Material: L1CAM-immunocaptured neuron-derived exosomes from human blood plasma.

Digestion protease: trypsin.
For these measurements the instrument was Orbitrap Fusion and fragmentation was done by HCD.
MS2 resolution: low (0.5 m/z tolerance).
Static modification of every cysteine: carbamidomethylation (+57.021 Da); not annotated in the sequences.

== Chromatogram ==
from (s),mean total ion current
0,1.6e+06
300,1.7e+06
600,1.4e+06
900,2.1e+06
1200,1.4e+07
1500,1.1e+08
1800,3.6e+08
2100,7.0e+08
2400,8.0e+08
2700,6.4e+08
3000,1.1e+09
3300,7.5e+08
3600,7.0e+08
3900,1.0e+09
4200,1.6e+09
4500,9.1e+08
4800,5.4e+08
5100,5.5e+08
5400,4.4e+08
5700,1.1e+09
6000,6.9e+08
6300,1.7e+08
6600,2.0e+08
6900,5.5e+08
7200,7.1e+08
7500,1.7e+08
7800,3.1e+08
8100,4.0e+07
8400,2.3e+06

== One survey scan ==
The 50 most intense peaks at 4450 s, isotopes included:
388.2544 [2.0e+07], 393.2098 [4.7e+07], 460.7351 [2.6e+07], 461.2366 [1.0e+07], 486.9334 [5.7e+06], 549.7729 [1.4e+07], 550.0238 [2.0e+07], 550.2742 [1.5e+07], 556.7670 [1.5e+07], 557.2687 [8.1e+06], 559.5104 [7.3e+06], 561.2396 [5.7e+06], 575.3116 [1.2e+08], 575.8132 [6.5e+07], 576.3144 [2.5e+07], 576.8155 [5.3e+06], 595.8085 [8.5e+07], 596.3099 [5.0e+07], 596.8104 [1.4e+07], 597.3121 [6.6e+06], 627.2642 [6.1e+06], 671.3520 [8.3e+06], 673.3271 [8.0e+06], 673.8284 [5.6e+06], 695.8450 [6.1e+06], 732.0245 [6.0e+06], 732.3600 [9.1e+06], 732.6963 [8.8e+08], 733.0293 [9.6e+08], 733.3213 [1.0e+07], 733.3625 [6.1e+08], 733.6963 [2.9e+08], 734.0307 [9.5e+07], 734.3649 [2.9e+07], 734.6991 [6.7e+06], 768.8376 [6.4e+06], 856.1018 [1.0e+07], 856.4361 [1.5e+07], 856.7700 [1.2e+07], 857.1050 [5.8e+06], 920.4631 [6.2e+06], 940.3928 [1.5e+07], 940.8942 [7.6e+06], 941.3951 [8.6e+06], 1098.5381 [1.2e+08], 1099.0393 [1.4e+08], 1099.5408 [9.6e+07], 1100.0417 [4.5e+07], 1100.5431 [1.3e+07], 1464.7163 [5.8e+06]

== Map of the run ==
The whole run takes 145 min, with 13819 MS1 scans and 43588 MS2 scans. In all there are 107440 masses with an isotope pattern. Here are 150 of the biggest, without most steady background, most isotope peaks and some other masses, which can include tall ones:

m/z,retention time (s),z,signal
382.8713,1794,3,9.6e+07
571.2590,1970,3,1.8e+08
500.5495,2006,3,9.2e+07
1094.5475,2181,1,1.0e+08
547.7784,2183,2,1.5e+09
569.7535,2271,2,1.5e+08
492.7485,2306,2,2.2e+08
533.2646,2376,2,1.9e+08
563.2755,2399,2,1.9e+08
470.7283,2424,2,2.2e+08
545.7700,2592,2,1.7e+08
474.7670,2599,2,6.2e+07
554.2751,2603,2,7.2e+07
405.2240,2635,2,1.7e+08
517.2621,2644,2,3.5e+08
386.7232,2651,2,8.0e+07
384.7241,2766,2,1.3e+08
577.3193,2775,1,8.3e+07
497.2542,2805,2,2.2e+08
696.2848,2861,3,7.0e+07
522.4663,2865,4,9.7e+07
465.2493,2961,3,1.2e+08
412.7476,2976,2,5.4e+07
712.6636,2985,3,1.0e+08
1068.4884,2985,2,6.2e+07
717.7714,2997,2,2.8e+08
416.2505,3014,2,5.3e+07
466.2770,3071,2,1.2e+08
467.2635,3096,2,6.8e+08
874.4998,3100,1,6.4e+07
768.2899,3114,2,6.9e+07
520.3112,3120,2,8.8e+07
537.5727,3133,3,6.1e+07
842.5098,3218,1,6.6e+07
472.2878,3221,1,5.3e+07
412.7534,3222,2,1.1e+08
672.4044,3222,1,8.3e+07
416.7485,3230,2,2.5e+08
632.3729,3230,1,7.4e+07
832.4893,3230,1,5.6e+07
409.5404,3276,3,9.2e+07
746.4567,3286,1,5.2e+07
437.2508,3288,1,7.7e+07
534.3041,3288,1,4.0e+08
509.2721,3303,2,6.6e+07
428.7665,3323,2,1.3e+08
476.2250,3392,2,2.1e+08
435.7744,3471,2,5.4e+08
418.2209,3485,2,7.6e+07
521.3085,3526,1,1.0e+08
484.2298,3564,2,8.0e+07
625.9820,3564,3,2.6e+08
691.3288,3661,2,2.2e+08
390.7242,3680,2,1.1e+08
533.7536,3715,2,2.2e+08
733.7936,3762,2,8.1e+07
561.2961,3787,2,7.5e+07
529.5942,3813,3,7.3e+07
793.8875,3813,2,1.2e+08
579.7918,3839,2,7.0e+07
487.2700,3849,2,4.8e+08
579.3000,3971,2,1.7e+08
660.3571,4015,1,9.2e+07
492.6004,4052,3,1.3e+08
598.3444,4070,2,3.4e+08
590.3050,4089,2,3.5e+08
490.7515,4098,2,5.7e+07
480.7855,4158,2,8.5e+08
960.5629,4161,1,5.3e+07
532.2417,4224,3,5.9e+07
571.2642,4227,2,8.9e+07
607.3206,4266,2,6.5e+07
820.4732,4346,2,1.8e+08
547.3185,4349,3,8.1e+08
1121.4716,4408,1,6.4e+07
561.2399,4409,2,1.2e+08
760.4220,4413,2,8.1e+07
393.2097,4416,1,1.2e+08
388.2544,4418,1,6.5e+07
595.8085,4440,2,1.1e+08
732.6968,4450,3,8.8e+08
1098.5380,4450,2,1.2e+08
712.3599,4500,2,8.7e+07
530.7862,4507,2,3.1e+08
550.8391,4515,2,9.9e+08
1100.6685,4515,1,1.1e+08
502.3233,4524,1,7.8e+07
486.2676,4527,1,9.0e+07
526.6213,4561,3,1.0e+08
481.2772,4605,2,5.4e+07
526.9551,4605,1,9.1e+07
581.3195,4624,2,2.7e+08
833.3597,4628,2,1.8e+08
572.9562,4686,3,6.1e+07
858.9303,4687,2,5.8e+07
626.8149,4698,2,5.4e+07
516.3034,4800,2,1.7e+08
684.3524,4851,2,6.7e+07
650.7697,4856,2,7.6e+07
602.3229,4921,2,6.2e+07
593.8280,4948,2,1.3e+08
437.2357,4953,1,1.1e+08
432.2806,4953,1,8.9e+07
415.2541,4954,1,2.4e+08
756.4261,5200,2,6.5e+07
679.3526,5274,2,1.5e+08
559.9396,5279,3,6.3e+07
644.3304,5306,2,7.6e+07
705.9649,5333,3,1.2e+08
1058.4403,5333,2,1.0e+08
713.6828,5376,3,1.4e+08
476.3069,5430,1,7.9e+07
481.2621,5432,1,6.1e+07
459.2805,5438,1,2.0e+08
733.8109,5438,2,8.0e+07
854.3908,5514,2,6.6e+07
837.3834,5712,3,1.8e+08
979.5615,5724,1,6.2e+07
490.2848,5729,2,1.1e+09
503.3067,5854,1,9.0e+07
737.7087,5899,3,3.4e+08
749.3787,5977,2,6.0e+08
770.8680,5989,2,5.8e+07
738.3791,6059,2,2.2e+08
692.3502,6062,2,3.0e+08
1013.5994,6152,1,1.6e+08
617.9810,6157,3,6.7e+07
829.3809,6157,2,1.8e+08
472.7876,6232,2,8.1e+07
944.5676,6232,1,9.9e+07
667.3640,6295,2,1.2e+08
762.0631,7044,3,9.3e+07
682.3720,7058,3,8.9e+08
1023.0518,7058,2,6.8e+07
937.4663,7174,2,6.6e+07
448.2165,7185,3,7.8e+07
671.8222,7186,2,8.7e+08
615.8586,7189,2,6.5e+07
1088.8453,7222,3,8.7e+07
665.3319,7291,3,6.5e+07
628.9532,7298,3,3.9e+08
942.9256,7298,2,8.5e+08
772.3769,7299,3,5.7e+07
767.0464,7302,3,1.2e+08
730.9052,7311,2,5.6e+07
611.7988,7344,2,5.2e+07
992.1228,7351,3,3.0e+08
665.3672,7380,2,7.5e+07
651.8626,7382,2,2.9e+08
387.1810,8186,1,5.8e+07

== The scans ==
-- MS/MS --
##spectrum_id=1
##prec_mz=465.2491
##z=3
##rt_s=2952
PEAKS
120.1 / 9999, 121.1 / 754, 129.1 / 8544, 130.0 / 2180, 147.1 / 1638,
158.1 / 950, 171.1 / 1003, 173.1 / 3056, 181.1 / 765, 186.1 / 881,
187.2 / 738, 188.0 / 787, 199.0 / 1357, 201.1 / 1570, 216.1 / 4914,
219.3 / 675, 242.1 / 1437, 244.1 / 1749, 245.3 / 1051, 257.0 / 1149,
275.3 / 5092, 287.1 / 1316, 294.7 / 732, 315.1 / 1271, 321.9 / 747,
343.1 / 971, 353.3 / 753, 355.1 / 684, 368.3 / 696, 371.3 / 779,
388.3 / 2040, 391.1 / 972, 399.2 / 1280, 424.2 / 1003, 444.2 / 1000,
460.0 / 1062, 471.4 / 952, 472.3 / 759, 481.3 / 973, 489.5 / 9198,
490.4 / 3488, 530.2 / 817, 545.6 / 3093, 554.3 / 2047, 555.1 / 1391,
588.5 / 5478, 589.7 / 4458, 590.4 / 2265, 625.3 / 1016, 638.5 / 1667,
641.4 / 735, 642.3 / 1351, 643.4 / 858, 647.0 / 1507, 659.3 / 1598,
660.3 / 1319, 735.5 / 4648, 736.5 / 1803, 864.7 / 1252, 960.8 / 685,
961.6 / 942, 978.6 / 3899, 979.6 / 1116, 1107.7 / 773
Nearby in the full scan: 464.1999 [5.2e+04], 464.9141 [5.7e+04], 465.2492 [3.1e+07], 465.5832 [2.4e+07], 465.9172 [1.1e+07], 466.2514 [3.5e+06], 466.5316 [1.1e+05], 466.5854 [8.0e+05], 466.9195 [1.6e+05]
Sequence: TNAENEFVTIKK (high)
Source protein: Keratin, type II cytoskeletal 1 (KRT1, P04264) (or a close relative), a common contaminant
Interpreted peaks: 120.1 [immonium F], 489.5 [y4], 129.1 [y1-H2O], 588.5 [y5], 275.3 [y2], 216.1 [b2], 735.5 [y6], 978.6 [y8], 490.4 [y4 isotope], 554.3 [y9++], 388.3 [y3], 736.5 [y6 isotope], 147.1 [y1], 659.3 [b6], 647.0 [y11++], 199.0 [b2-NH3], 287.1 [b3], 399.2 [b4-NH3], 864.7 [y7], 979.6 [y8 isotope], 444.2 [b8-H2O++], 471.4 [y4-H2O], 961.6 [y8-NH3], 530.2 [b5], 188.0 [a2], 371.3 [y3-NH3], 1107.7 [y9], 641.4 [b6-H2O], 294.7 [y5++], 368.3 [y6++]

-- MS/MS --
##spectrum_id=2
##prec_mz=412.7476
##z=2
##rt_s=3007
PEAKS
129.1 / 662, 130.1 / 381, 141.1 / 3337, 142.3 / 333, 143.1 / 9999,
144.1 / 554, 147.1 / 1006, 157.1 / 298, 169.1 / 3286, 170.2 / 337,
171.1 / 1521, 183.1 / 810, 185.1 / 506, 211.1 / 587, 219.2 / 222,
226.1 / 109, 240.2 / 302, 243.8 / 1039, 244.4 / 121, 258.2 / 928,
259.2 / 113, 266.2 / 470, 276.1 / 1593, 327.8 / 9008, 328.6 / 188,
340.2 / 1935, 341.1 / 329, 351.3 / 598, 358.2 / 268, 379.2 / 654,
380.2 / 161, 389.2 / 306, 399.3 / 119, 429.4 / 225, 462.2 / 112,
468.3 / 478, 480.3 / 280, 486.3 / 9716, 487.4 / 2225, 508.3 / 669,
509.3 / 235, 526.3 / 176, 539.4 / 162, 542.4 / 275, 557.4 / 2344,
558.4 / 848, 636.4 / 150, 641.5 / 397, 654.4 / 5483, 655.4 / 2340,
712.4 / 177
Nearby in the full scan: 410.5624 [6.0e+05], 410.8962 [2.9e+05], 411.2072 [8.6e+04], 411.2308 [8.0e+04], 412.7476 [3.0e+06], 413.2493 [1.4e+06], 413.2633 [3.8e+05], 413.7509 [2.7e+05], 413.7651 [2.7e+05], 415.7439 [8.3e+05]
Sequence: GLPAPIEK (high)
Source protein: Immunoglobulin heavy constant gamma 2 (IGHG2, P01859) (or a close relative)
Interpreted peaks: 143.1 [a2], 486.3 [y4], 327.8 [y6++], 654.4 [y6], 557.4 [y5], 655.4 [y6 isotope], 487.4 [y4 isotope], 276.1 [y2], 171.1 [b2], 243.8 [y4++], 147.1 [y1], 258.2 [y2-H2O], 558.4 [y5 isotope], 129.1 [y1-H2O], 468.3 [y4-H2O], 389.2 [y3], 240.2 [a3], 636.4 [y6-H2O]

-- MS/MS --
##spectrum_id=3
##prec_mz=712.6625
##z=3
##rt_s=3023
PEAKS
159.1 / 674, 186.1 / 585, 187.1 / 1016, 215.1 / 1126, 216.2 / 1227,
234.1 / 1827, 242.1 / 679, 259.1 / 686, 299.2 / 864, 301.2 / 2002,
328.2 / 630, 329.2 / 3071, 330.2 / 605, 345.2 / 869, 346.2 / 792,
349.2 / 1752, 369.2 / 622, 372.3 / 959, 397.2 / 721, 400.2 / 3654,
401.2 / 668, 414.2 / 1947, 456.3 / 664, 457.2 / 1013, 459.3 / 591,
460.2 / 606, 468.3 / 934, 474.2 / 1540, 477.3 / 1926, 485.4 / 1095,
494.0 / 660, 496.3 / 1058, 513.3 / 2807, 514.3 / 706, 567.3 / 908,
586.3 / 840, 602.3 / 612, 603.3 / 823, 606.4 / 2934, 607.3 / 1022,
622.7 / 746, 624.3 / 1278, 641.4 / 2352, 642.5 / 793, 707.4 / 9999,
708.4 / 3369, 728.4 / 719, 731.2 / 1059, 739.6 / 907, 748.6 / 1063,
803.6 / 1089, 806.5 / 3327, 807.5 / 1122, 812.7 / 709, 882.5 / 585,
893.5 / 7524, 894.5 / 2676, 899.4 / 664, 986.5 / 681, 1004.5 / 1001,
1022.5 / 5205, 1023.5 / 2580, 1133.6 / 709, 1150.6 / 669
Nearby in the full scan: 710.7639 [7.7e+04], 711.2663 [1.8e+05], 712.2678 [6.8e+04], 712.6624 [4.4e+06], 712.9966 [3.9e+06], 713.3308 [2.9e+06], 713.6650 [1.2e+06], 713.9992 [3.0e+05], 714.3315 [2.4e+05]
Sequence: VDNALQSGNSQESVTEQDSK (high)
Source protein: Immunoglobulin kappa light chain (P0DOX7) (or a close relative)
Interpreted peaks: 707.4 [y6], 893.5 [y8], 1022.5 [y9], 400.2 [b4], 708.4 [y6 isotope], 806.5 [y7], 329.2 [b3], 606.4 [y5], 513.3 [b5], 1023.5 [y9 isotope], 641.4 [b6], 301.2 [a3], 477.3 [y4], 234.1 [y2], 349.2 [y3], 624.3 [b6-NH3], 216.2 [y2-H2O], 215.1 [b2], 807.5 [y7 isotope], 803.6 [y15-H2O++], 748.6 [y14++], 496.3 [b5-NH3], 607.3 [y5 isotope], 187.1 [a2], 1004.5 [y9-H2O], 372.3 [a4], 739.6 [y14-H2O++], 642.5 [b6 isotope], 728.4 [b7], 812.7 [y15++], 1133.6 [y10-NH3], 514.3 [b5 isotope], 986.5 [b10], 1150.6 [y10], 401.2 [b4 isotope], 899.4 [b9], 494.0 [b10++], 460.2 [y4-NH3], 459.3 [y4-H2O], 882.5 [b9-NH3]

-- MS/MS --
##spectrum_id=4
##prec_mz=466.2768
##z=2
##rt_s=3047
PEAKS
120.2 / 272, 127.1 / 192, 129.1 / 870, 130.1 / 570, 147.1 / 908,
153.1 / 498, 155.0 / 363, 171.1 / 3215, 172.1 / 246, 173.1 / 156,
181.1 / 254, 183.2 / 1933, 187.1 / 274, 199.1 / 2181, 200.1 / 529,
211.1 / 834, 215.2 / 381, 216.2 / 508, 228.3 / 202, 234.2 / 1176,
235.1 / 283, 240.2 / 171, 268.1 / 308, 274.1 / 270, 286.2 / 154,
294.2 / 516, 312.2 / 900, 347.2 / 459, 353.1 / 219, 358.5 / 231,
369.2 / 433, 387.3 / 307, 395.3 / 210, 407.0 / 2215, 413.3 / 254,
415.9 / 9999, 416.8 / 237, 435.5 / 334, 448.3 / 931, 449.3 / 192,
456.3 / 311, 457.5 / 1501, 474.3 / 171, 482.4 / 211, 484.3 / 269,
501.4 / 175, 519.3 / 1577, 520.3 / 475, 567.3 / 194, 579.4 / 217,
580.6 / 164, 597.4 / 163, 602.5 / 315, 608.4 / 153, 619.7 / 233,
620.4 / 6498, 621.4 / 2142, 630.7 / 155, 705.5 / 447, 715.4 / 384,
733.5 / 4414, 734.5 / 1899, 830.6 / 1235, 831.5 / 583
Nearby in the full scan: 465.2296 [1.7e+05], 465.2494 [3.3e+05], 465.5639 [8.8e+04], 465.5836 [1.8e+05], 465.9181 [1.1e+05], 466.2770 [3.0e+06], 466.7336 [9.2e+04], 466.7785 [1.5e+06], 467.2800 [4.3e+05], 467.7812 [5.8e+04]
Sequence: TPLTATLSK (high)
Source protein: Immunoglobulin heavy constant alpha 1 (IGHA1, P01876)
Interpreted peaks: 415.9 [y8++], 620.4 [y6], 733.5 [y7], 171.1 [a2], 407.0 [y8-H2O++], 199.1 [b2], 621.4 [y6 isotope], 734.5 [y7 isotope], 519.3 [y5], 457.5 [precursor-H2O++], 830.6 [y8], 234.2 [y2], 448.3 [y4], 147.1 [y1], 312.2 [b3], 129.1 [y1-H2O], 831.5 [y8 isotope], 294.2 [b3-H2O], 216.2 [y2-H2O], 520.3 [y5 isotope], 347.2 [y3], 715.4 [y7-H2O], 456.3 [a5], 484.3 [b5], 181.1 [b2-H2O], 413.3 [b4], 395.3 [b4-H2O], 567.3 [b6-H2O], 449.3 [y4 isotope]

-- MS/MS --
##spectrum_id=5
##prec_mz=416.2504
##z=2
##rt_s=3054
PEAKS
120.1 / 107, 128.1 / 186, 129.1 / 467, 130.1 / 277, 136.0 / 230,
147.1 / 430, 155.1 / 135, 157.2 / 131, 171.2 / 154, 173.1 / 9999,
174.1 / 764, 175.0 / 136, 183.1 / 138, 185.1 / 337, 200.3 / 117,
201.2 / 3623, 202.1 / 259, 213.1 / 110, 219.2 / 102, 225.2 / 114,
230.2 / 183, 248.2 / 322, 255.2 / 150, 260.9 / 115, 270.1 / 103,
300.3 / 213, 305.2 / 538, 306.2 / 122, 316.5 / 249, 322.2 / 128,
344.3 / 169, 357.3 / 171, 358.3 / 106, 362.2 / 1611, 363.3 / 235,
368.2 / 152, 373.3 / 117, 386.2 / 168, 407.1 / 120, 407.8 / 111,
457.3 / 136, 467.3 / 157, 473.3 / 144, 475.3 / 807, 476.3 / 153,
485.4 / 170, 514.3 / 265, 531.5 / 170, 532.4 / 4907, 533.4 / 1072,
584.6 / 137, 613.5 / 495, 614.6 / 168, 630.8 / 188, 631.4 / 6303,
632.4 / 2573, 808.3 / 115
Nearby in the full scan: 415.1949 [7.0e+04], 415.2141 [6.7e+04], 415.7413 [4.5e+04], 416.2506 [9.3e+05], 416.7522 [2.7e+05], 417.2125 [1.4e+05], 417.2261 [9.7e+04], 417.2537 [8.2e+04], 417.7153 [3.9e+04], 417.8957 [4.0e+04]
Sequence: SLVGLGGTK (high)
Source protein: Keratin, type II cytoskeletal 2 epidermal (KRT2, P35908) (or a close relative), a common contaminant
Interpreted peaks: 173.1 [a2], 631.4 [y7], 532.4 [y6], 201.2 [b2], 632.4 [y7 isotope], 362.2 [y4], 533.4 [y6 isotope], 475.3 [y5], 305.2 [y3], 613.5 [y7-H2O], 129.1 [y1-H2O], 147.1 [y1], 248.2 [y2], 514.3 [y6-H2O], 316.5 [y7++], 363.3 [y4 isotope], 300.3 [b3], 614.6 [y7-H2O isotope], 476.3 [y5 isotope]

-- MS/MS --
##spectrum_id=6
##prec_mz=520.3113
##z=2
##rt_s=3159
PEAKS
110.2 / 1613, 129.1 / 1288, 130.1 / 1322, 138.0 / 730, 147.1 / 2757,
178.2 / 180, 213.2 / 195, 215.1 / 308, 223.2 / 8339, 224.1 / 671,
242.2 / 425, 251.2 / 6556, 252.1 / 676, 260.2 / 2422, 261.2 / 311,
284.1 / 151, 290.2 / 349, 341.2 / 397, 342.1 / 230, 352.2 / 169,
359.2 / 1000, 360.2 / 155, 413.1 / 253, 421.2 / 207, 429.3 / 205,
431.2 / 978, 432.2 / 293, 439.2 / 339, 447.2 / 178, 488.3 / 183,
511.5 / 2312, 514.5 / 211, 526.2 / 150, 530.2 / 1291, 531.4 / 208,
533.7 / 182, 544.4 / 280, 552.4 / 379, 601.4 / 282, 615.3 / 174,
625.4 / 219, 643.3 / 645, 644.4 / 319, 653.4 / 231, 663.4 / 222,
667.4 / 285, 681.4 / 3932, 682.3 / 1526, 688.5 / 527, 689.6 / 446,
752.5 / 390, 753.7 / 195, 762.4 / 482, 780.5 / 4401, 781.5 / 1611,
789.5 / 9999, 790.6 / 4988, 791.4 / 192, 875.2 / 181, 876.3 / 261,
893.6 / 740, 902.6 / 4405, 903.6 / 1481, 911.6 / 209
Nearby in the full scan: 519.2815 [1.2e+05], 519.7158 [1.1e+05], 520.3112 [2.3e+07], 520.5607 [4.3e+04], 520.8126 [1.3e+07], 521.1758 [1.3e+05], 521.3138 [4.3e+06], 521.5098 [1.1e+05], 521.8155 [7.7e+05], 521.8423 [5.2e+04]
Sequence: HITSLEVIK (high)
Source protein: Platelet factor 4 (PF4, P02776) (or a close relative)
Interpreted peaks: 789.5 [y7], 223.2 [a2], 251.2 [b2], 790.6 [y7 isotope], 902.6 [y8], 780.5 [b7], 681.4 [b6], 147.1 [y1], 260.2 [y2], 511.5 [precursor-H2O++], 781.5 [b7 isotope], 682.3 [b6 isotope], 903.6 [y8 isotope], 130.1 [y1-NH3], 129.1 [y1-H2O], 359.2 [y3], 893.6 [b8], 688.5 [y6], 762.4 [b7-H2O], 242.2 [y2-H2O], 752.5 [a7], 552.4 [b5], 439.2 [b4], 601.4 [y5], 653.4 [a6], 663.4 [b6-H2O], 421.2 [b4-H2O], 360.2 [y3 isotope]

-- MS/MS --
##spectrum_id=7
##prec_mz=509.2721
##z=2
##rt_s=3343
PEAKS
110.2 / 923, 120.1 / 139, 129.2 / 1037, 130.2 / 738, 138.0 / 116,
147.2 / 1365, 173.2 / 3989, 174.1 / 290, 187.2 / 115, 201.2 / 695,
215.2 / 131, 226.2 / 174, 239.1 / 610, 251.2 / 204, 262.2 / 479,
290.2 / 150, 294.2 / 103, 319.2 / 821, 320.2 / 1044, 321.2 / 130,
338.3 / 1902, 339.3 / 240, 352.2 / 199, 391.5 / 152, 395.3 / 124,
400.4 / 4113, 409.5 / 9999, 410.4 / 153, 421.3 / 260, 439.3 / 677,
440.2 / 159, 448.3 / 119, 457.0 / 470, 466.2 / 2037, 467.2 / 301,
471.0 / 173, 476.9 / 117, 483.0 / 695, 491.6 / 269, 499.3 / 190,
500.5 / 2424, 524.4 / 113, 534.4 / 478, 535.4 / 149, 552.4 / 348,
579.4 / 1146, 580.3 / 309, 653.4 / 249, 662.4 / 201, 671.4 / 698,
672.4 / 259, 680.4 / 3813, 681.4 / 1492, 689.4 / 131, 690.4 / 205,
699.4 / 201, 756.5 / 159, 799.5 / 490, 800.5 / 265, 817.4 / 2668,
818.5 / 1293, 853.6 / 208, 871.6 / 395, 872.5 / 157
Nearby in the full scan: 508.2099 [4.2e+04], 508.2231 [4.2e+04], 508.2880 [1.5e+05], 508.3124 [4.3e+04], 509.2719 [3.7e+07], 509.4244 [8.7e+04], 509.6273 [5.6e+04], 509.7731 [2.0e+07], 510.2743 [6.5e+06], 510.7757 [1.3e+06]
Sequence: SLHTLFGDK (high)
Source protein: Albumin (ALB, P02768)
Interpreted peaks: 409.5 [y7++], 400.4 [y7-H2O++], 173.2 [a2], 680.4 [y6], 817.4 [y7], 500.5 [precursor-H2O++], 466.2 [y4 or y8++], 338.3 [b3], 147.2 [y1], 818.5 [y7 isotope], 579.4 [y5], 320.2 [b3-H2O], 129.2 [y1-H2O], 110.2 [immonium H], 319.2 [y3], 671.4 [a6], 201.2 [b2], 439.3 [b4], 799.5 [y7-H2O], 262.2 [y2], 534.4 [b5-H2O], 871.6 [b8], 552.4 [b5], 580.3 [y5 isotope], 421.3 [b4-H2O], 853.6 [b8-H2O], 662.4 [y6-H2O], 699.4 [b6], 440.2 [b4 isotope], 872.5 [b8 isotope], 535.4 [b5-H2O isotope]

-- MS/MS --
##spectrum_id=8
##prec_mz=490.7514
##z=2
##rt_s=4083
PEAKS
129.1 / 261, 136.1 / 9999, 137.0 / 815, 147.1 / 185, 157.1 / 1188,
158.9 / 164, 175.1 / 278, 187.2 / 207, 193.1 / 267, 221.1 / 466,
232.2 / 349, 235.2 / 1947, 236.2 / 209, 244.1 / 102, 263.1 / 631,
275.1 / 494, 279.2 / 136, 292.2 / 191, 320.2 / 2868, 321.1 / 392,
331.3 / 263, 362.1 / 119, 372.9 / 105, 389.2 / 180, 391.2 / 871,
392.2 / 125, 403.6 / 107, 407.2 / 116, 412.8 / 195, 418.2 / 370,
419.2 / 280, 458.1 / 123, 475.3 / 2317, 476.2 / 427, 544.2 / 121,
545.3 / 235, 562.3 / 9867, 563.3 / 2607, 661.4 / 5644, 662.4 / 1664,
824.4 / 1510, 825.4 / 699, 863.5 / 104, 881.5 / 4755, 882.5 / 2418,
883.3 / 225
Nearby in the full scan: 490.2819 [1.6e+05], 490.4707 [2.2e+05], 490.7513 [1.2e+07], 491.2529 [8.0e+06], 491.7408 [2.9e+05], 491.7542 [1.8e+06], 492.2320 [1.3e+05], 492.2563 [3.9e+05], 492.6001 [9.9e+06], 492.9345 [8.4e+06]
Sequence: VGYVSGWGR (high)
Source protein: Haptoglobin (HP, P00738)
Interpreted peaks: 136.1 [immonium Y], 562.3 [y5], 661.4 [y6], 881.5 [y8], 320.2 [b3], 882.5 [y8 isotope], 475.3 [y4], 662.4 [y6 isotope], 824.4 [y7], 157.1 [b2], 391.2 [a4], 825.4 [y7 isotope], 476.2 [y4 isotope], 418.2 [y3], 232.2 [y2], 175.1 [y1], 331.3 [y6++], 129.1 [a2], 292.2 [a3], 863.5 [y8-H2O]

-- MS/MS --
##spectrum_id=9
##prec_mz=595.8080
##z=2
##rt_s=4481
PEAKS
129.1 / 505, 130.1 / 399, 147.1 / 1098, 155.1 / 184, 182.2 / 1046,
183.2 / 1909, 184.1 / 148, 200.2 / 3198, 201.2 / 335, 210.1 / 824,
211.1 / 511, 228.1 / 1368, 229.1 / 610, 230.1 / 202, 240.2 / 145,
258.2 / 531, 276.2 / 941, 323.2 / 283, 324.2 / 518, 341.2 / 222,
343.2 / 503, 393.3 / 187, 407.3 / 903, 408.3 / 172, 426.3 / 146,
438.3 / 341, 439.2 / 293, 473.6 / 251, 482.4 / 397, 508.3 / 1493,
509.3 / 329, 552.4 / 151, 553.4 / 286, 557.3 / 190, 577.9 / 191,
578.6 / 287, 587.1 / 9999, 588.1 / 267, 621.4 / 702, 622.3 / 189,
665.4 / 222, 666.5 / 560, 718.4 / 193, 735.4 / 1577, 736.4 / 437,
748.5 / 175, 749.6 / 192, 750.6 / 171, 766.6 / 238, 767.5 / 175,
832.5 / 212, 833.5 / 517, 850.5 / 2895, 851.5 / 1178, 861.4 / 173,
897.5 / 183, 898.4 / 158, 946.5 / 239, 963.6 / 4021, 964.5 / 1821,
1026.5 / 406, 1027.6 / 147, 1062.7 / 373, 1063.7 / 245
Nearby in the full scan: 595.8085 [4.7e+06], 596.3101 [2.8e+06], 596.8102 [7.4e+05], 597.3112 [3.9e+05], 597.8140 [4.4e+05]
Sequence: QVLDNLTMEK (high)
Source protein: Keratin, type I cytoskeletal 9 (KRT9, P35527) (or a close relative), a common contaminant
Interpreted peaks: 587.1 [precursor-H2O++], 963.6 [y8], 200.2 [a2], 850.5 [y7], 964.5 [y8 isotope], 735.4 [y6], 508.3 [y4], 228.1 [b2], 851.5 [y7 isotope], 147.1 [y1], 276.2 [y2], 407.3 [y3], 210.1 [b2-H2O], 621.4 [y5], 666.5 [b6-NH3], 258.2 [y2-H2O], 324.2 [b3-NH3], 833.5 [y7-NH3], 129.1 [y1-H2O], 736.4 [y6 isotope], 1026.5 [b9-H2O], 482.4 [y8++], 1062.7 [y9], 438.3 [b4-H2O], 509.3 [y4 isotope], 553.4 [b5-NH3], 323.2 [b3-H2O], 1063.7 [y9 isotope], 946.5 [y8-NH3], 766.6 [b7-H2O], 665.4 [b6-H2O], 341.2 [b3], 832.5 [y7-H2O], 622.3 [y5 isotope], 897.5 [b8-H2O], 408.3 [y3 isotope]

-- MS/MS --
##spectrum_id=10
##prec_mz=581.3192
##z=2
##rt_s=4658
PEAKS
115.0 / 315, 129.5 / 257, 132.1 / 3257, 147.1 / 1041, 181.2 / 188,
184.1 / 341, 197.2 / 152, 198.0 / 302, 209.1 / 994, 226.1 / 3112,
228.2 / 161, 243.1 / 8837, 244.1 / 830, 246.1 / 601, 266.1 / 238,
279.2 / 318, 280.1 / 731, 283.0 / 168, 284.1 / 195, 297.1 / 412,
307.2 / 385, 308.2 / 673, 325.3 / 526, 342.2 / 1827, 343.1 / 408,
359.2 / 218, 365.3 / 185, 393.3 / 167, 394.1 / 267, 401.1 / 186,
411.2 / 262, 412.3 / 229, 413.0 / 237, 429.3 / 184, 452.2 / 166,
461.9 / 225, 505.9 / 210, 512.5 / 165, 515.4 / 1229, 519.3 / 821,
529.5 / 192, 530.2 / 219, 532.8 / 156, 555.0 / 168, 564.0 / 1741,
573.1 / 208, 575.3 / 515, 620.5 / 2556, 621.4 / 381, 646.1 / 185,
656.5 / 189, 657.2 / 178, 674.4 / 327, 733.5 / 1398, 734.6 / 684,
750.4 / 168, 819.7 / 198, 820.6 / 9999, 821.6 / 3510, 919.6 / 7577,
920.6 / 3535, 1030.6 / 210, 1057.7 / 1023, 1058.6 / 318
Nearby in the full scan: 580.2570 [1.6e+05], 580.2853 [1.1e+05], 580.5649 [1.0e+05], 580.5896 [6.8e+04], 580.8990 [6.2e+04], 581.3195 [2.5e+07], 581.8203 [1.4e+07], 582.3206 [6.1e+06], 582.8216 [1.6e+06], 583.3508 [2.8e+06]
Sequence: NQVSLTCLVK (high)
Source protein: Immunoglobulin gamma-1 heavy chain (P0DOX5) (or a close relative)
Interpreted peaks: 820.6 [y7], 243.1 [b2], 919.6 [y8], 920.6 [y8 isotope], 821.6 [y7 isotope], 226.1 [b2-NH3], 620.5 [y5], 342.2 [b3], 733.5 [y6], 515.4 [y9-H2O++], 147.1 [y1], 519.3 [y4], 734.6 [y6 isotope], 246.1 [y2], 325.3 [b3-NH3], 621.4 [y5 isotope], 411.2 [b4-H2O], 359.2 [y3], 1030.6 [y9-NH3], 429.3 [b4]

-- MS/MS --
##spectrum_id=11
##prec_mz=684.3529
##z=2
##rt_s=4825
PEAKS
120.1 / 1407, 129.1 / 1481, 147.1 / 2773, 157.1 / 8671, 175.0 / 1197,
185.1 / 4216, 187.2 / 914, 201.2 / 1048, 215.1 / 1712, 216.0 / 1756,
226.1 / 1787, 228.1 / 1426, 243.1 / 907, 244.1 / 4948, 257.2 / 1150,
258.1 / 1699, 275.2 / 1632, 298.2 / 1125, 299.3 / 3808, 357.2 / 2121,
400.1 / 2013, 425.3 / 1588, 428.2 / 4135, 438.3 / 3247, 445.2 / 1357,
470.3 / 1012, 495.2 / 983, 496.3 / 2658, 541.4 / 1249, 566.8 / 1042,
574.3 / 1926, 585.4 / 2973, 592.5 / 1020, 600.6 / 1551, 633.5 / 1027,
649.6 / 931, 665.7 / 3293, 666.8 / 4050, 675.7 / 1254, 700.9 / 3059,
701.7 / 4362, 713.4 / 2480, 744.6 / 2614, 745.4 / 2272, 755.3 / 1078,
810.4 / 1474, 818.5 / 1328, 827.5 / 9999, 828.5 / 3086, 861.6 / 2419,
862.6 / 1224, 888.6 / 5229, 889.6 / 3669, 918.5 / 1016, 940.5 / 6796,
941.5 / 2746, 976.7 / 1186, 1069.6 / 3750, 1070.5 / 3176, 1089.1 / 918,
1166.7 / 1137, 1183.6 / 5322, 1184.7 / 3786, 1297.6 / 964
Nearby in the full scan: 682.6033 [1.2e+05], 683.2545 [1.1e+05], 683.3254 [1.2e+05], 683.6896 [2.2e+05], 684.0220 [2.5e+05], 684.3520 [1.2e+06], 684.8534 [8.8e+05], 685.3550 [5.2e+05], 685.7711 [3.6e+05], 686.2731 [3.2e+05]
Sequence: ALNEINQFYQK (high)
Source protein: Alpha-S2-casein (CSN1S2, P02663, Bos taurus), a common contaminant
Interpreted peaks: 827.5 [y6], 157.1 [a2], 940.5 [y7], 1183.6 [y9], 185.1 [b2], 428.2 [b4], 299.3 [b3], 1184.7 [y9 isotope], 1069.6 [y8], 438.3 [y3], 1070.5 [y8 isotope], 828.5 [y6 isotope], 585.4 [y4], 147.1 [y1], 941.5 [y7 isotope], 713.4 [y5], 357.2 [y5++], 258.1 [y2-NH3], 275.2 [y2], 129.1 [y1-H2O], 810.4 [y6-NH3], 120.1 [immonium F], 541.4 [b5], 257.2 [y2-H2O], 592.5 [y9++]

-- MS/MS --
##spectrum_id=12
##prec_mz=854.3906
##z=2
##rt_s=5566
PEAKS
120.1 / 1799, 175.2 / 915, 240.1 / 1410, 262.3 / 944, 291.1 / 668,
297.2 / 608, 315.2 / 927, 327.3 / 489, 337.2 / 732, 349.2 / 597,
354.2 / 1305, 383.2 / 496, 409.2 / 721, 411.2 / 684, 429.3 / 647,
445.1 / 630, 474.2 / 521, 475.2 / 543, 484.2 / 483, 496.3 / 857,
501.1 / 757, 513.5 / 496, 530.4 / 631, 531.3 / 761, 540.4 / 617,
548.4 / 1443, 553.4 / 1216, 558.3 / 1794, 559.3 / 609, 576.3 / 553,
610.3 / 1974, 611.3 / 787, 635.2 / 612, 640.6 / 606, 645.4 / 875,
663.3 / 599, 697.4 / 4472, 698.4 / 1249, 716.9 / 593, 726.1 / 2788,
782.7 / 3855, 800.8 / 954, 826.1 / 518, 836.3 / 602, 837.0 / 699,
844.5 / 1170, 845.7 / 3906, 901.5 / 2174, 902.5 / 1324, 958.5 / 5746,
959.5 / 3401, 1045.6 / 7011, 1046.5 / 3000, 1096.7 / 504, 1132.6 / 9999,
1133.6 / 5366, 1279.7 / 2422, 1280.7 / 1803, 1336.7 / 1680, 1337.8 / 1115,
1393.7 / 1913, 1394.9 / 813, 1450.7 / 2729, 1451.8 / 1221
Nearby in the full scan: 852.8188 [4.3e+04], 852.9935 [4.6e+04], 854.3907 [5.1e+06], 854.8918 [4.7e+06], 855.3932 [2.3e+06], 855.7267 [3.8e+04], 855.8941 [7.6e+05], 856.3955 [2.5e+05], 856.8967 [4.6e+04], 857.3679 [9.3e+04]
Sequence: GSLGGGFSSGGFSGGSFSR (high)
Source protein: Keratin, type I cytoskeletal 10 (KRT10, P13645) (or a close relative), a common contaminant
Interpreted peaks: 1132.6 [y12], 1045.6 [y11], 958.5 [y10], 1133.6 [y12 isotope], 697.4 [y7], 845.7 [precursor-H2O++], 782.7 [y17++], 959.5 [y10 isotope], 1046.5 [y11 isotope], 726.1 [y16++], 1450.7 [y16], 1279.7 [y13], 901.5 [y9], 610.3 [y6], 1393.7 [y15], 1280.7 [y13 isotope], 120.1 [immonium F], 558.3 [b7-H2O], 1336.7 [y14], 548.4 [a7], 240.1 [b3-H2O], 902.5 [y9 isotope], 354.2 [b5-H2O], 698.4 [y7 isotope], 1451.8 [y16 isotope], 553.4 [y5], 844.5 [y8], 1337.8 [y14 isotope], 262.3 [y2], 315.2 [b4], 175.2 [y1], 645.4 [b8-H2O], 496.3 [y4], 1394.9 [y15 isotope], 611.3 [y6 isotope], 409.2 [y3], 411.2 [b6-H2O], 429.3 [b6], 297.2 [b4-H2O], 640.6 [y13++], 663.3 [b8], 716.9 [y16-H2O++], 576.3 [b7], 826.1 [y18++]

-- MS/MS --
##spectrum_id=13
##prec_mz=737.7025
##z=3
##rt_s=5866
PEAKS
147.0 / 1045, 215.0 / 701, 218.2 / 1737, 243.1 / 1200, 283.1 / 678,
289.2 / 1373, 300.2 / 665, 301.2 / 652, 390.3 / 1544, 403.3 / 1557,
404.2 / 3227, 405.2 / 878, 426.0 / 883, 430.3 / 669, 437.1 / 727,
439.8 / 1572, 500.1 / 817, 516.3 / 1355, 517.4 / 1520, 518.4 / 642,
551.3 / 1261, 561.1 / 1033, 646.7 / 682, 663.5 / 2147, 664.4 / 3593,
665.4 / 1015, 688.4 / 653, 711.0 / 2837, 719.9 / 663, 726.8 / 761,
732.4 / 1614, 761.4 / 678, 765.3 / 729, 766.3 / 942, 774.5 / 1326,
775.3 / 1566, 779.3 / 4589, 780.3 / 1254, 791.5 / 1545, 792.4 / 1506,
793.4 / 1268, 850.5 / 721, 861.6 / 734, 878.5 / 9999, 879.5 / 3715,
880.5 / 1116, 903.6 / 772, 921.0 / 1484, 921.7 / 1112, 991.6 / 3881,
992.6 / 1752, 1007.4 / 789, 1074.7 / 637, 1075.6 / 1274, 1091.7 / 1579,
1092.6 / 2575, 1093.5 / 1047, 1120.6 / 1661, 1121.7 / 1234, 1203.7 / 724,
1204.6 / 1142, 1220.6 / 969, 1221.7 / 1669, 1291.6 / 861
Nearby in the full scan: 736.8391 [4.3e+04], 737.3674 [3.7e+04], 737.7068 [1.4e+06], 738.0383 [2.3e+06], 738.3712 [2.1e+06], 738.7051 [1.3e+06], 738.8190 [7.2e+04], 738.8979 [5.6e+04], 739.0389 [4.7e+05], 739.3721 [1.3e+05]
Sequence: LGEHNIDVLEGNEQFINAAK (fairly high)
Source protein: Trypsin (P00761, Sus scrofa), a common contaminant
Interpreted peaks: 878.5 [b8], 779.3 [b7], 991.6 [b9], 879.5 [b8 isotope], 664.4 [b6], 711.0 [b13++], 663.5 [y6], 992.6 [b9 isotope], 218.2 [y2], 1120.6 [b10], 1091.7 [y10], 439.8 [b8++], 775.3 [b14++], 403.3 [y4], 791.5 [y7], 390.3 [b7++], 289.2 [y3], 516.3 [y5], 774.5 [y14++ or y7-NH3], 551.3 [b5], 780.3 [b7 isotope], 1121.7 [b10 isotope], 147.0 [y1], 561.1 [b10++], 665.4 [b6 isotope], 1220.6 [y11], 1291.6 [b12], 903.6 [y8-NH3], 861.6 [b8-NH3], 437.1 [b4], 850.5 [a8], 646.7 [b12++], 761.4 [b7-H2O], 300.2 [b3]

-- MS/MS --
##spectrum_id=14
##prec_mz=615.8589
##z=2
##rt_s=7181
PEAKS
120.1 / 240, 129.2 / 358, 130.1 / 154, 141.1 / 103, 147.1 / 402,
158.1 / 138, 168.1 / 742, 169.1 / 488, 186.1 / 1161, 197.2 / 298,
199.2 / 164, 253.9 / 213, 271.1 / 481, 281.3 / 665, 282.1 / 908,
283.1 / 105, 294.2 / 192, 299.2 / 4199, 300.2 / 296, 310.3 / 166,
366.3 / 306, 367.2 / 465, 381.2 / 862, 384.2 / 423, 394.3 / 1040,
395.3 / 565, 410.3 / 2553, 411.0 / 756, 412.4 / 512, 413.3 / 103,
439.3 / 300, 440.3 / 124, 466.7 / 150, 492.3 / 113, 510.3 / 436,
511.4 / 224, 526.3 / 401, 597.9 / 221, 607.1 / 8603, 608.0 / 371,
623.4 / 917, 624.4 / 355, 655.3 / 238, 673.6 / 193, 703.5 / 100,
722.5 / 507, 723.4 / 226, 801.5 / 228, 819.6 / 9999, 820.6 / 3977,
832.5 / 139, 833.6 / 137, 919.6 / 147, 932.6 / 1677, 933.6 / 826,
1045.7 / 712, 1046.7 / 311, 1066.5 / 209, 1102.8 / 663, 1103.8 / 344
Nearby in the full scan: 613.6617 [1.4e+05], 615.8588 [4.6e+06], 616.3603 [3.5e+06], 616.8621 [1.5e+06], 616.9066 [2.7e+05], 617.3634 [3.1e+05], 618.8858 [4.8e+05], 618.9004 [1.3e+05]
Sequence: QGLLPVLESFK (high)
Source protein: Apolipoprotein A-I (APOA1, P02647)
Interpreted peaks: 819.6 [y7], 607.1 [precursor-H2O++], 299.2 [b3], 820.6 [y7 isotope], 410.3 [y7++], 932.6 [y8], 186.1 [b2], 394.3 [b4-H2O], 623.4 [y5], 282.1 [b3-NH3], 381.2 [y3], 933.6 [y8 isotope], 168.1 [b2-H2O], 1045.7 [y9], 281.3 [b3-H2O], 1102.8 [y10], 412.4 [b4], 722.5 [y6], 510.3 [y4], 147.1 [y1], 129.2 [y1-H2O], 624.4 [y5 isotope], 1103.8 [y10 isotope], 1046.7 [y9 isotope], 120.1 [immonium F], 801.5 [y7-H2O], 723.4 [y6 isotope], 919.6 [b9-H2O], 413.3 [b4 isotope]

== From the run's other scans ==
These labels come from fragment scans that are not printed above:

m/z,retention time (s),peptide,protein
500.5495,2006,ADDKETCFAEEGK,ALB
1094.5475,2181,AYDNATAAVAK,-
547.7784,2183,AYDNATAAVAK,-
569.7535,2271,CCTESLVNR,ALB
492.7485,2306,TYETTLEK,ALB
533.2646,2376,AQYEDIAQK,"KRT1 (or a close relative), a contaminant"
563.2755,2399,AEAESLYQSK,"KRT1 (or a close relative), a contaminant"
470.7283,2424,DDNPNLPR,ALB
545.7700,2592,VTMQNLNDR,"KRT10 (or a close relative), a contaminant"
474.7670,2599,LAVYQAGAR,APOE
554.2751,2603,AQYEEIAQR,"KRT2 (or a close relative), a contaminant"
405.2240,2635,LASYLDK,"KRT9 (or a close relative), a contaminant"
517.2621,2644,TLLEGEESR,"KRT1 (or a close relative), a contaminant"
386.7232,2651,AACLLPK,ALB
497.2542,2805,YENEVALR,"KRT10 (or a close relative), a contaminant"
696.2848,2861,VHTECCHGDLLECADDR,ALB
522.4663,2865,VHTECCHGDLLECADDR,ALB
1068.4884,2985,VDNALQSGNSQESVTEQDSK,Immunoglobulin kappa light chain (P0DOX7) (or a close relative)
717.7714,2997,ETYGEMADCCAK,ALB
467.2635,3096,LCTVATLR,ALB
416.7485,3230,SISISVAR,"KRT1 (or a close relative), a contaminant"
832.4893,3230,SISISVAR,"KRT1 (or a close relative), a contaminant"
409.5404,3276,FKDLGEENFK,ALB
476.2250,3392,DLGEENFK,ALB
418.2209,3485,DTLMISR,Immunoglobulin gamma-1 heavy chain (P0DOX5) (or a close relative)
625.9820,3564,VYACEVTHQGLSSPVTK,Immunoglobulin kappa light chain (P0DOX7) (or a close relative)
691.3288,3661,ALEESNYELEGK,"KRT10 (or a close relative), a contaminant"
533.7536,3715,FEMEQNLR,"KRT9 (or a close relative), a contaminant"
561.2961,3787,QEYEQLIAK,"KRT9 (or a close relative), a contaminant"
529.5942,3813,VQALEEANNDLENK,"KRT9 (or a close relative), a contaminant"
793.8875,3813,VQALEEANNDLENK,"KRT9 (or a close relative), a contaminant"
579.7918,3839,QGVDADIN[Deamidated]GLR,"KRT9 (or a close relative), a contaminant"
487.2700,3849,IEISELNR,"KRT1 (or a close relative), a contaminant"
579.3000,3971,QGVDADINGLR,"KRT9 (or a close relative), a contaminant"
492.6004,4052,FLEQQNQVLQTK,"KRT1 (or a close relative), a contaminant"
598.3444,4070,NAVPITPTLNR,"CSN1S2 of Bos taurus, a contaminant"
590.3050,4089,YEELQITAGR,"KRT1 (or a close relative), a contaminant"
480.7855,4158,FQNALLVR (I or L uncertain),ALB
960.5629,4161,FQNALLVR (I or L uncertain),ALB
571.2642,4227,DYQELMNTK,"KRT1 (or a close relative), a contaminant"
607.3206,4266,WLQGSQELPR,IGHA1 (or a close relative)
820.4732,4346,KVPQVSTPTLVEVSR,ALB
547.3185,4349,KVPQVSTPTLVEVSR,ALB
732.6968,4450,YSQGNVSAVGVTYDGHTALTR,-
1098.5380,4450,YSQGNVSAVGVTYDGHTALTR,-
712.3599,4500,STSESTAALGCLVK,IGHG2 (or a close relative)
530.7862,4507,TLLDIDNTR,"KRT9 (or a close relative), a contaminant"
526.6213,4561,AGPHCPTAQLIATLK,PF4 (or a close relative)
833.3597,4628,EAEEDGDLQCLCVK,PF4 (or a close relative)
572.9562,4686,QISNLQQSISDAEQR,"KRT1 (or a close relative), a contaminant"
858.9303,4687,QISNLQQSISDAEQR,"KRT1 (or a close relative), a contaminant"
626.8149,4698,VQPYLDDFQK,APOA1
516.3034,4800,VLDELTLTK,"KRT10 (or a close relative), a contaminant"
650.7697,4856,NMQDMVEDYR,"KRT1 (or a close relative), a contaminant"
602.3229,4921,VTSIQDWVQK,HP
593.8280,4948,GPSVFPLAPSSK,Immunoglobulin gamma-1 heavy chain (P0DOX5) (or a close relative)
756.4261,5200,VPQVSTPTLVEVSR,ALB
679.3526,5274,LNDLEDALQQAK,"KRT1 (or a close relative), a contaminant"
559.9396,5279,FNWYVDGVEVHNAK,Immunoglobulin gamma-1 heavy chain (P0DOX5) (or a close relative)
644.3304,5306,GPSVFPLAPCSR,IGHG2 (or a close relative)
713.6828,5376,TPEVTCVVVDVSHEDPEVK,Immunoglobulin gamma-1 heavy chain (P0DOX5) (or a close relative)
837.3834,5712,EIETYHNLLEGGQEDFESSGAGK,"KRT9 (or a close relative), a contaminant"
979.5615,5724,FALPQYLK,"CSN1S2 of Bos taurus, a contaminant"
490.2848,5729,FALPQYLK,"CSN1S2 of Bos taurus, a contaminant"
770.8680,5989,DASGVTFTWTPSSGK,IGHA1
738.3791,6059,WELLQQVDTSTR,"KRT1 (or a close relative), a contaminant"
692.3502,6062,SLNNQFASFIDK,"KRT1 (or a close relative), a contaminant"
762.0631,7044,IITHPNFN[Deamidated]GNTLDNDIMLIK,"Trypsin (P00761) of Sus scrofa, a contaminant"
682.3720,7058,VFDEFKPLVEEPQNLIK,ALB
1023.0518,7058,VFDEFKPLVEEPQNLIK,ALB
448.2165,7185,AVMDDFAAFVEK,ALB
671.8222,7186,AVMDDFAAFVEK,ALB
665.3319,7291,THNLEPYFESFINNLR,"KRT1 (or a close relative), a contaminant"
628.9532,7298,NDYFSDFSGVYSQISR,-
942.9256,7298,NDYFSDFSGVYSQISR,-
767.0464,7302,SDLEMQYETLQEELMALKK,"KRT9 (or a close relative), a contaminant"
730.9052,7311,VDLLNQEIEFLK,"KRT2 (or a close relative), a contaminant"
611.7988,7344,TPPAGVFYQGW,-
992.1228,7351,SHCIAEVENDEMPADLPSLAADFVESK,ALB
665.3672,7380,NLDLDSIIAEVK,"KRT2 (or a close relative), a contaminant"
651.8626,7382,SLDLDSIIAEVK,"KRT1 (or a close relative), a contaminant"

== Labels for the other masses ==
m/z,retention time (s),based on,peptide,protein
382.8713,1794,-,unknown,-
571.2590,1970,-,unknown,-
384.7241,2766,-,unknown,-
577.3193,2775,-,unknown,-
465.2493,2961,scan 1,TNAENEFVTIKK,"KRT1 (or a close relative), a contaminant"
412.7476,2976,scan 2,GLPAPIEK,IGHG2 (or a close relative)
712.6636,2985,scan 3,VDNALQSGNSQESVTEQDSK,Immunoglobulin kappa light chain (P0DOX7) (or a close relative)
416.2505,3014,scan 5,SLVGLGGTK,"KRT2 (or a close relative), a contaminant"
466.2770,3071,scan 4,TPLTATLSK,IGHA1
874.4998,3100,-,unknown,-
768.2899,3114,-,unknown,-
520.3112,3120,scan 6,HITSLEVIK,PF4 (or a close relative)
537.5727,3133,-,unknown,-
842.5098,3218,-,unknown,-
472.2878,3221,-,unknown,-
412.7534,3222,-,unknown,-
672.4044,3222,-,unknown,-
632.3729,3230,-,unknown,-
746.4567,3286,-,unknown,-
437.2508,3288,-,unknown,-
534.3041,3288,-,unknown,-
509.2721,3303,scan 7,SLHTLFGDK,ALB
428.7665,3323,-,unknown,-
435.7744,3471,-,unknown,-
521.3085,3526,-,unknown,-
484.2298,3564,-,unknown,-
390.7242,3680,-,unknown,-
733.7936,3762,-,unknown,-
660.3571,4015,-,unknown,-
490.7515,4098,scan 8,VGYVSGWGR,HP
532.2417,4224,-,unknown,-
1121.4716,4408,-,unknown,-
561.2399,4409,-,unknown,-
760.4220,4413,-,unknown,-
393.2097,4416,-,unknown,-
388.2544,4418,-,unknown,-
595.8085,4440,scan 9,QVLDNLTMEK,"KRT9 (or a close relative), a contaminant"
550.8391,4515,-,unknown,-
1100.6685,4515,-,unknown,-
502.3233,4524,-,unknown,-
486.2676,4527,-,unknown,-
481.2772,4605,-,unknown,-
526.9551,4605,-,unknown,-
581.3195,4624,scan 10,NQVSLTCLVK,Immunoglobulin gamma-1 heavy chain (P0DOX5) (or a close relative)
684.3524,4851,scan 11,ALNEINQFYQK,"CSN1S2 of Bos taurus, a contaminant"
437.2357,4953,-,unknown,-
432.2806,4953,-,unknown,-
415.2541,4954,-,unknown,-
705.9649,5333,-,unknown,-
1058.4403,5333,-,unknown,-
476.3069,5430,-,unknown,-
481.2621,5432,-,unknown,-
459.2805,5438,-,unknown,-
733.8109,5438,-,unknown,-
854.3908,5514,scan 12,GSLGGGFSSGGFSGGSFSR,"KRT10 (or a close relative), a contaminant"
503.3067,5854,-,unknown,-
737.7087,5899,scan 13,LGEHNIDVLEGNEQFINAAK,"Trypsin (P00761) of Sus scrofa, a contaminant"
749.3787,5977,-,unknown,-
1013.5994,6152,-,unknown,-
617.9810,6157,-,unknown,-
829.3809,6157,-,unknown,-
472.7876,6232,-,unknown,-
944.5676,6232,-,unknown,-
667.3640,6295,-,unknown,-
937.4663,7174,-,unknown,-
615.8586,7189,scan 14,QGLLPVLESFK,APOA1
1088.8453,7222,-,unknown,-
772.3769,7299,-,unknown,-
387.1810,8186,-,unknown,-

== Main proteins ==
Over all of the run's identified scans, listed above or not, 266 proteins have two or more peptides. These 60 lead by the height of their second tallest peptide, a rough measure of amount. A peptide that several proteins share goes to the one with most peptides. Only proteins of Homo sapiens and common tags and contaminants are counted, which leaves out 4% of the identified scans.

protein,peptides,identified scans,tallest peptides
"Albumin (ALB, P02768)",125,706,1.1e+09 8.9e+08 8.7e+08
"Trypsin (P00761, Sus scrofa), a common contaminant",16,78,1.0e+09 7.4e+08 3.4e+08
"Keratin, type II cytoskeletal 1 (KRT1, P04264), a common contaminant",116,570,5.3e+08 4.8e+08 3.5e+08
"Alpha-S2-casein (CSN1S2, P02663, Bos taurus), a common contaminant",23,82,1.1e+09 3.4e+08 6.7e+07
"Keratin, type I cytoskeletal 9 (KRT9, P35527), a common contaminant",85,512,3.1e+08 2.2e+08 1.8e+08
"Keratin, type I cytoskeletal 10 (KRT10, P13645), a common contaminant",54,216,2.2e+08 2.2e+08 2.0e+08
Immunoglobulin gamma-1 heavy chain (P0DOX5),36,137,2.7e+08 1.4e+08 1.3e+08
Immunoglobulin kappa light chain (P0DOX7),20,104,2.6e+08 1.0e+08 4.6e+07
"Platelet factor 4 (PF4, P02776)",10,64,1.8e+08 1.0e+08 8.8e+07
"Keratin, type II cytoskeletal 2 epidermal (KRT2, P35908), a common contaminant",60,169,8.2e+07 7.7e+07 7.5e+07
"Immunoglobulin heavy constant gamma 2 (IGHG2, P01859)",20,112,8.7e+07 7.6e+07 5.4e+07
"Apolipoprotein E (APOE, P02649)",27,94,9.3e+07 7.0e+07 6.2e+07
"Immunoglobulin heavy constant alpha 1 (IGHA1, P01876)",19,61,1.2e+08 6.5e+07 5.8e+07
"Haptoglobin (HP, P00738)",39,107,6.2e+07 5.7e+07 2.8e+07
"Apolipoprotein A-I (APOA1, P02647)",32,82,6.5e+07 5.4e+07 4.6e+07
"Immunoglobulin heavy constant mu (IGHM, P01871)",28,100,5.2e+07 5.1e+07 4.3e+07
"Keratin, type I cytoskeletal 16 (KRT16, P08779), a common contaminant",43,100,5.7e+07 4.6e+07 2.6e+07
"Serotransferrin (TF, P02787)",44,135,5.0e+07 4.5e+07 3.1e+07
"Keratin, type II cytoskeletal 6A (KRT6A, P02538), a common contaminant",32,73,5.2e+07 4.5e+07 3.2e+07
"Alpha-1-antitrypsin (SERPINA1, P01009)",29,93,4.6e+07 4.2e+07 4.0e+07
"Fibrinogen gamma chain (FGG, P02679)",40,119,3.3e+07 2.9e+07 2.7e+07
"Fibrinogen beta chain (FGB, P02675)",41,141,3.2e+07 2.6e+07 2.0e+07
"Alpha-2-macroglobulin (A2M, P01023)",69,218,2.9e+07 2.5e+07 2.5e+07
"Keratin, type I cytoskeletal 14 (KRT14, P02533), a common contaminant",26,65,3.3e+07 2.5e+07 1.7e+07
"Vitronectin (VTN, P04004)",20,48,2.2e+07 2.2e+07 2.1e+07
"Fibrinogen alpha chain (FGA, P02671)",43,111,2.1e+07 2.0e+07 1.9e+07
"Keratin, type II cytoskeletal 5 (KRT5, P13647), a common contaminant",24,49,3.4e+07 1.7e+07 1.5e+07
"Hemopexin (HPX, P02790)",18,41,2.0e+07 1.7e+07 1.2e+07
"Complement C3 (C3, P01024)",94,199,1.9e+07 1.5e+07 1.2e+07
"Coagulation factor V (F5, P12259)",70,129,1.5e+07 1.5e+07 1.0e+07
Immunoglobulin lambda-1 light chain (P0DOX8) (or a close relative),9,27,4.6e+07 1.5e+07 7.5e+06
"Alpha-S1-casein (CSN1S1, P02662, Bos taurus), a common contaminant",8,16,2.3e+07 1.5e+07 4.1e+06
"Hemoglobin subunit beta (HBB, P68871)",13,25,5.1e+07 1.4e+07 9.8e+06
"Apolipoprotein C-I (APOC1, P02654)",7,15,2.3e+07 1.4e+07 8.4e+06
"Cadherin-1 (CDH1, P12830)",3,8,2.2e+07 1.1e+07 9.3e+06
"Alpha-1-acid glycoprotein 1 (ORM1, P02763)",8,26,1.5e+07 1.0e+07 4.3e+06
"Apolipoprotein C-III (APOC3, P02656)",6,10,1.5e+07 7.9e+06 4.4e+06
"Beta-2-glycoprotein 1 (APOH, P02749)",14,24,7.5e+06 7.2e+06 4.3e+06
"Hemoglobin subunit alpha (HBA1, P69905)",6,19,1.6e+07 7.1e+06 3.8e+06
"Ceruloplasmin (CP, P00450)",33,58,9.1e+06 6.9e+06 3.6e+06
"Desmocollin-1 (DSC1, Q08554), a common contaminant",11,16,6.5e+06 6.4e+06 2.3e+06
"Vitamin D-binding protein (GC, P02774)",24,38,8.1e+06 5.9e+06 5.1e+06
"Clusterin (CLU, P10909)",11,25,9.6e+06 5.7e+06 4.5e+06
Immunoglobulin alpha-2 heavy chain (P0DOX2),7,13,7.2e+06 5.4e+06 4.8e+06
"Proteoglycan 4 (PRG4, Q92954)",20,36,6.3e+06 5.0e+06 3.8e+06
"Immunoglobulin heavy variable 3-30-5 (IGHV3-30-5, P0DP03) (or a close relative)",3,9,5.2e+06 5.0e+06 1.7e+06
"Transthyretin (TTR, P02766)",17,28,1.2e+07 4.9e+06 2.6e+06
"Keratin, type I cytoskeletal 17 (KRT17, Q04695), a common contaminant",18,32,3.1e+07 4.7e+06 3.6e+06
"Immunoglobulin heavy constant gamma 3 (IGHG3, P01860)",7,19,1.3e+07 4.6e+06 4.2e+06
"Albumin (ALB, P02769, Bos taurus), a common contaminant",19,30,4.4e+06 4.3e+06 2.7e+06
"Apolipoprotein D (APOD, P05090)",7,12,4.9e+06 4.3e+06 2.2e+06
"C4b-binding protein alpha chain (C4BPA, P04003)",18,25,6.7e+06 4.2e+06 3.2e+06
"Complement C4-A (C4A, P0C0L4)",50,67,4.5e+06 3.7e+06 3.7e+06
"Inter-alpha-trypsin inhibitor heavy chain H4 (ITIH4, Q14624)",28,42,4.0e+06 3.7e+06 3.6e+06
"Alpha-2-HS-glycoprotein (AHSG, P02765)",6,10,6.6e+06 3.6e+06 5.6e+05
"Desmoplakin (DSP, P15924)",65,94,3.9e+06 3.5e+06 3.1e+06
"Multimerin-1 (MMRN1, Q13201)",24,48,4.9e+06 3.5e+06 2.9e+06
"Alpha-1B-glycoprotein (A1BG, P04217)",11,20,4.1e+06 3.5e+06 1.8e+06
"Apolipoprotein A-IV (APOA4, P06727)",20,27,3.7e+06 3.4e+06 3.3e+06
"Immunoglobulin kappa variable 4-1 (IGKV4-1, P06312)",5,8,4.5e+06 3.3e+06 1.7e+06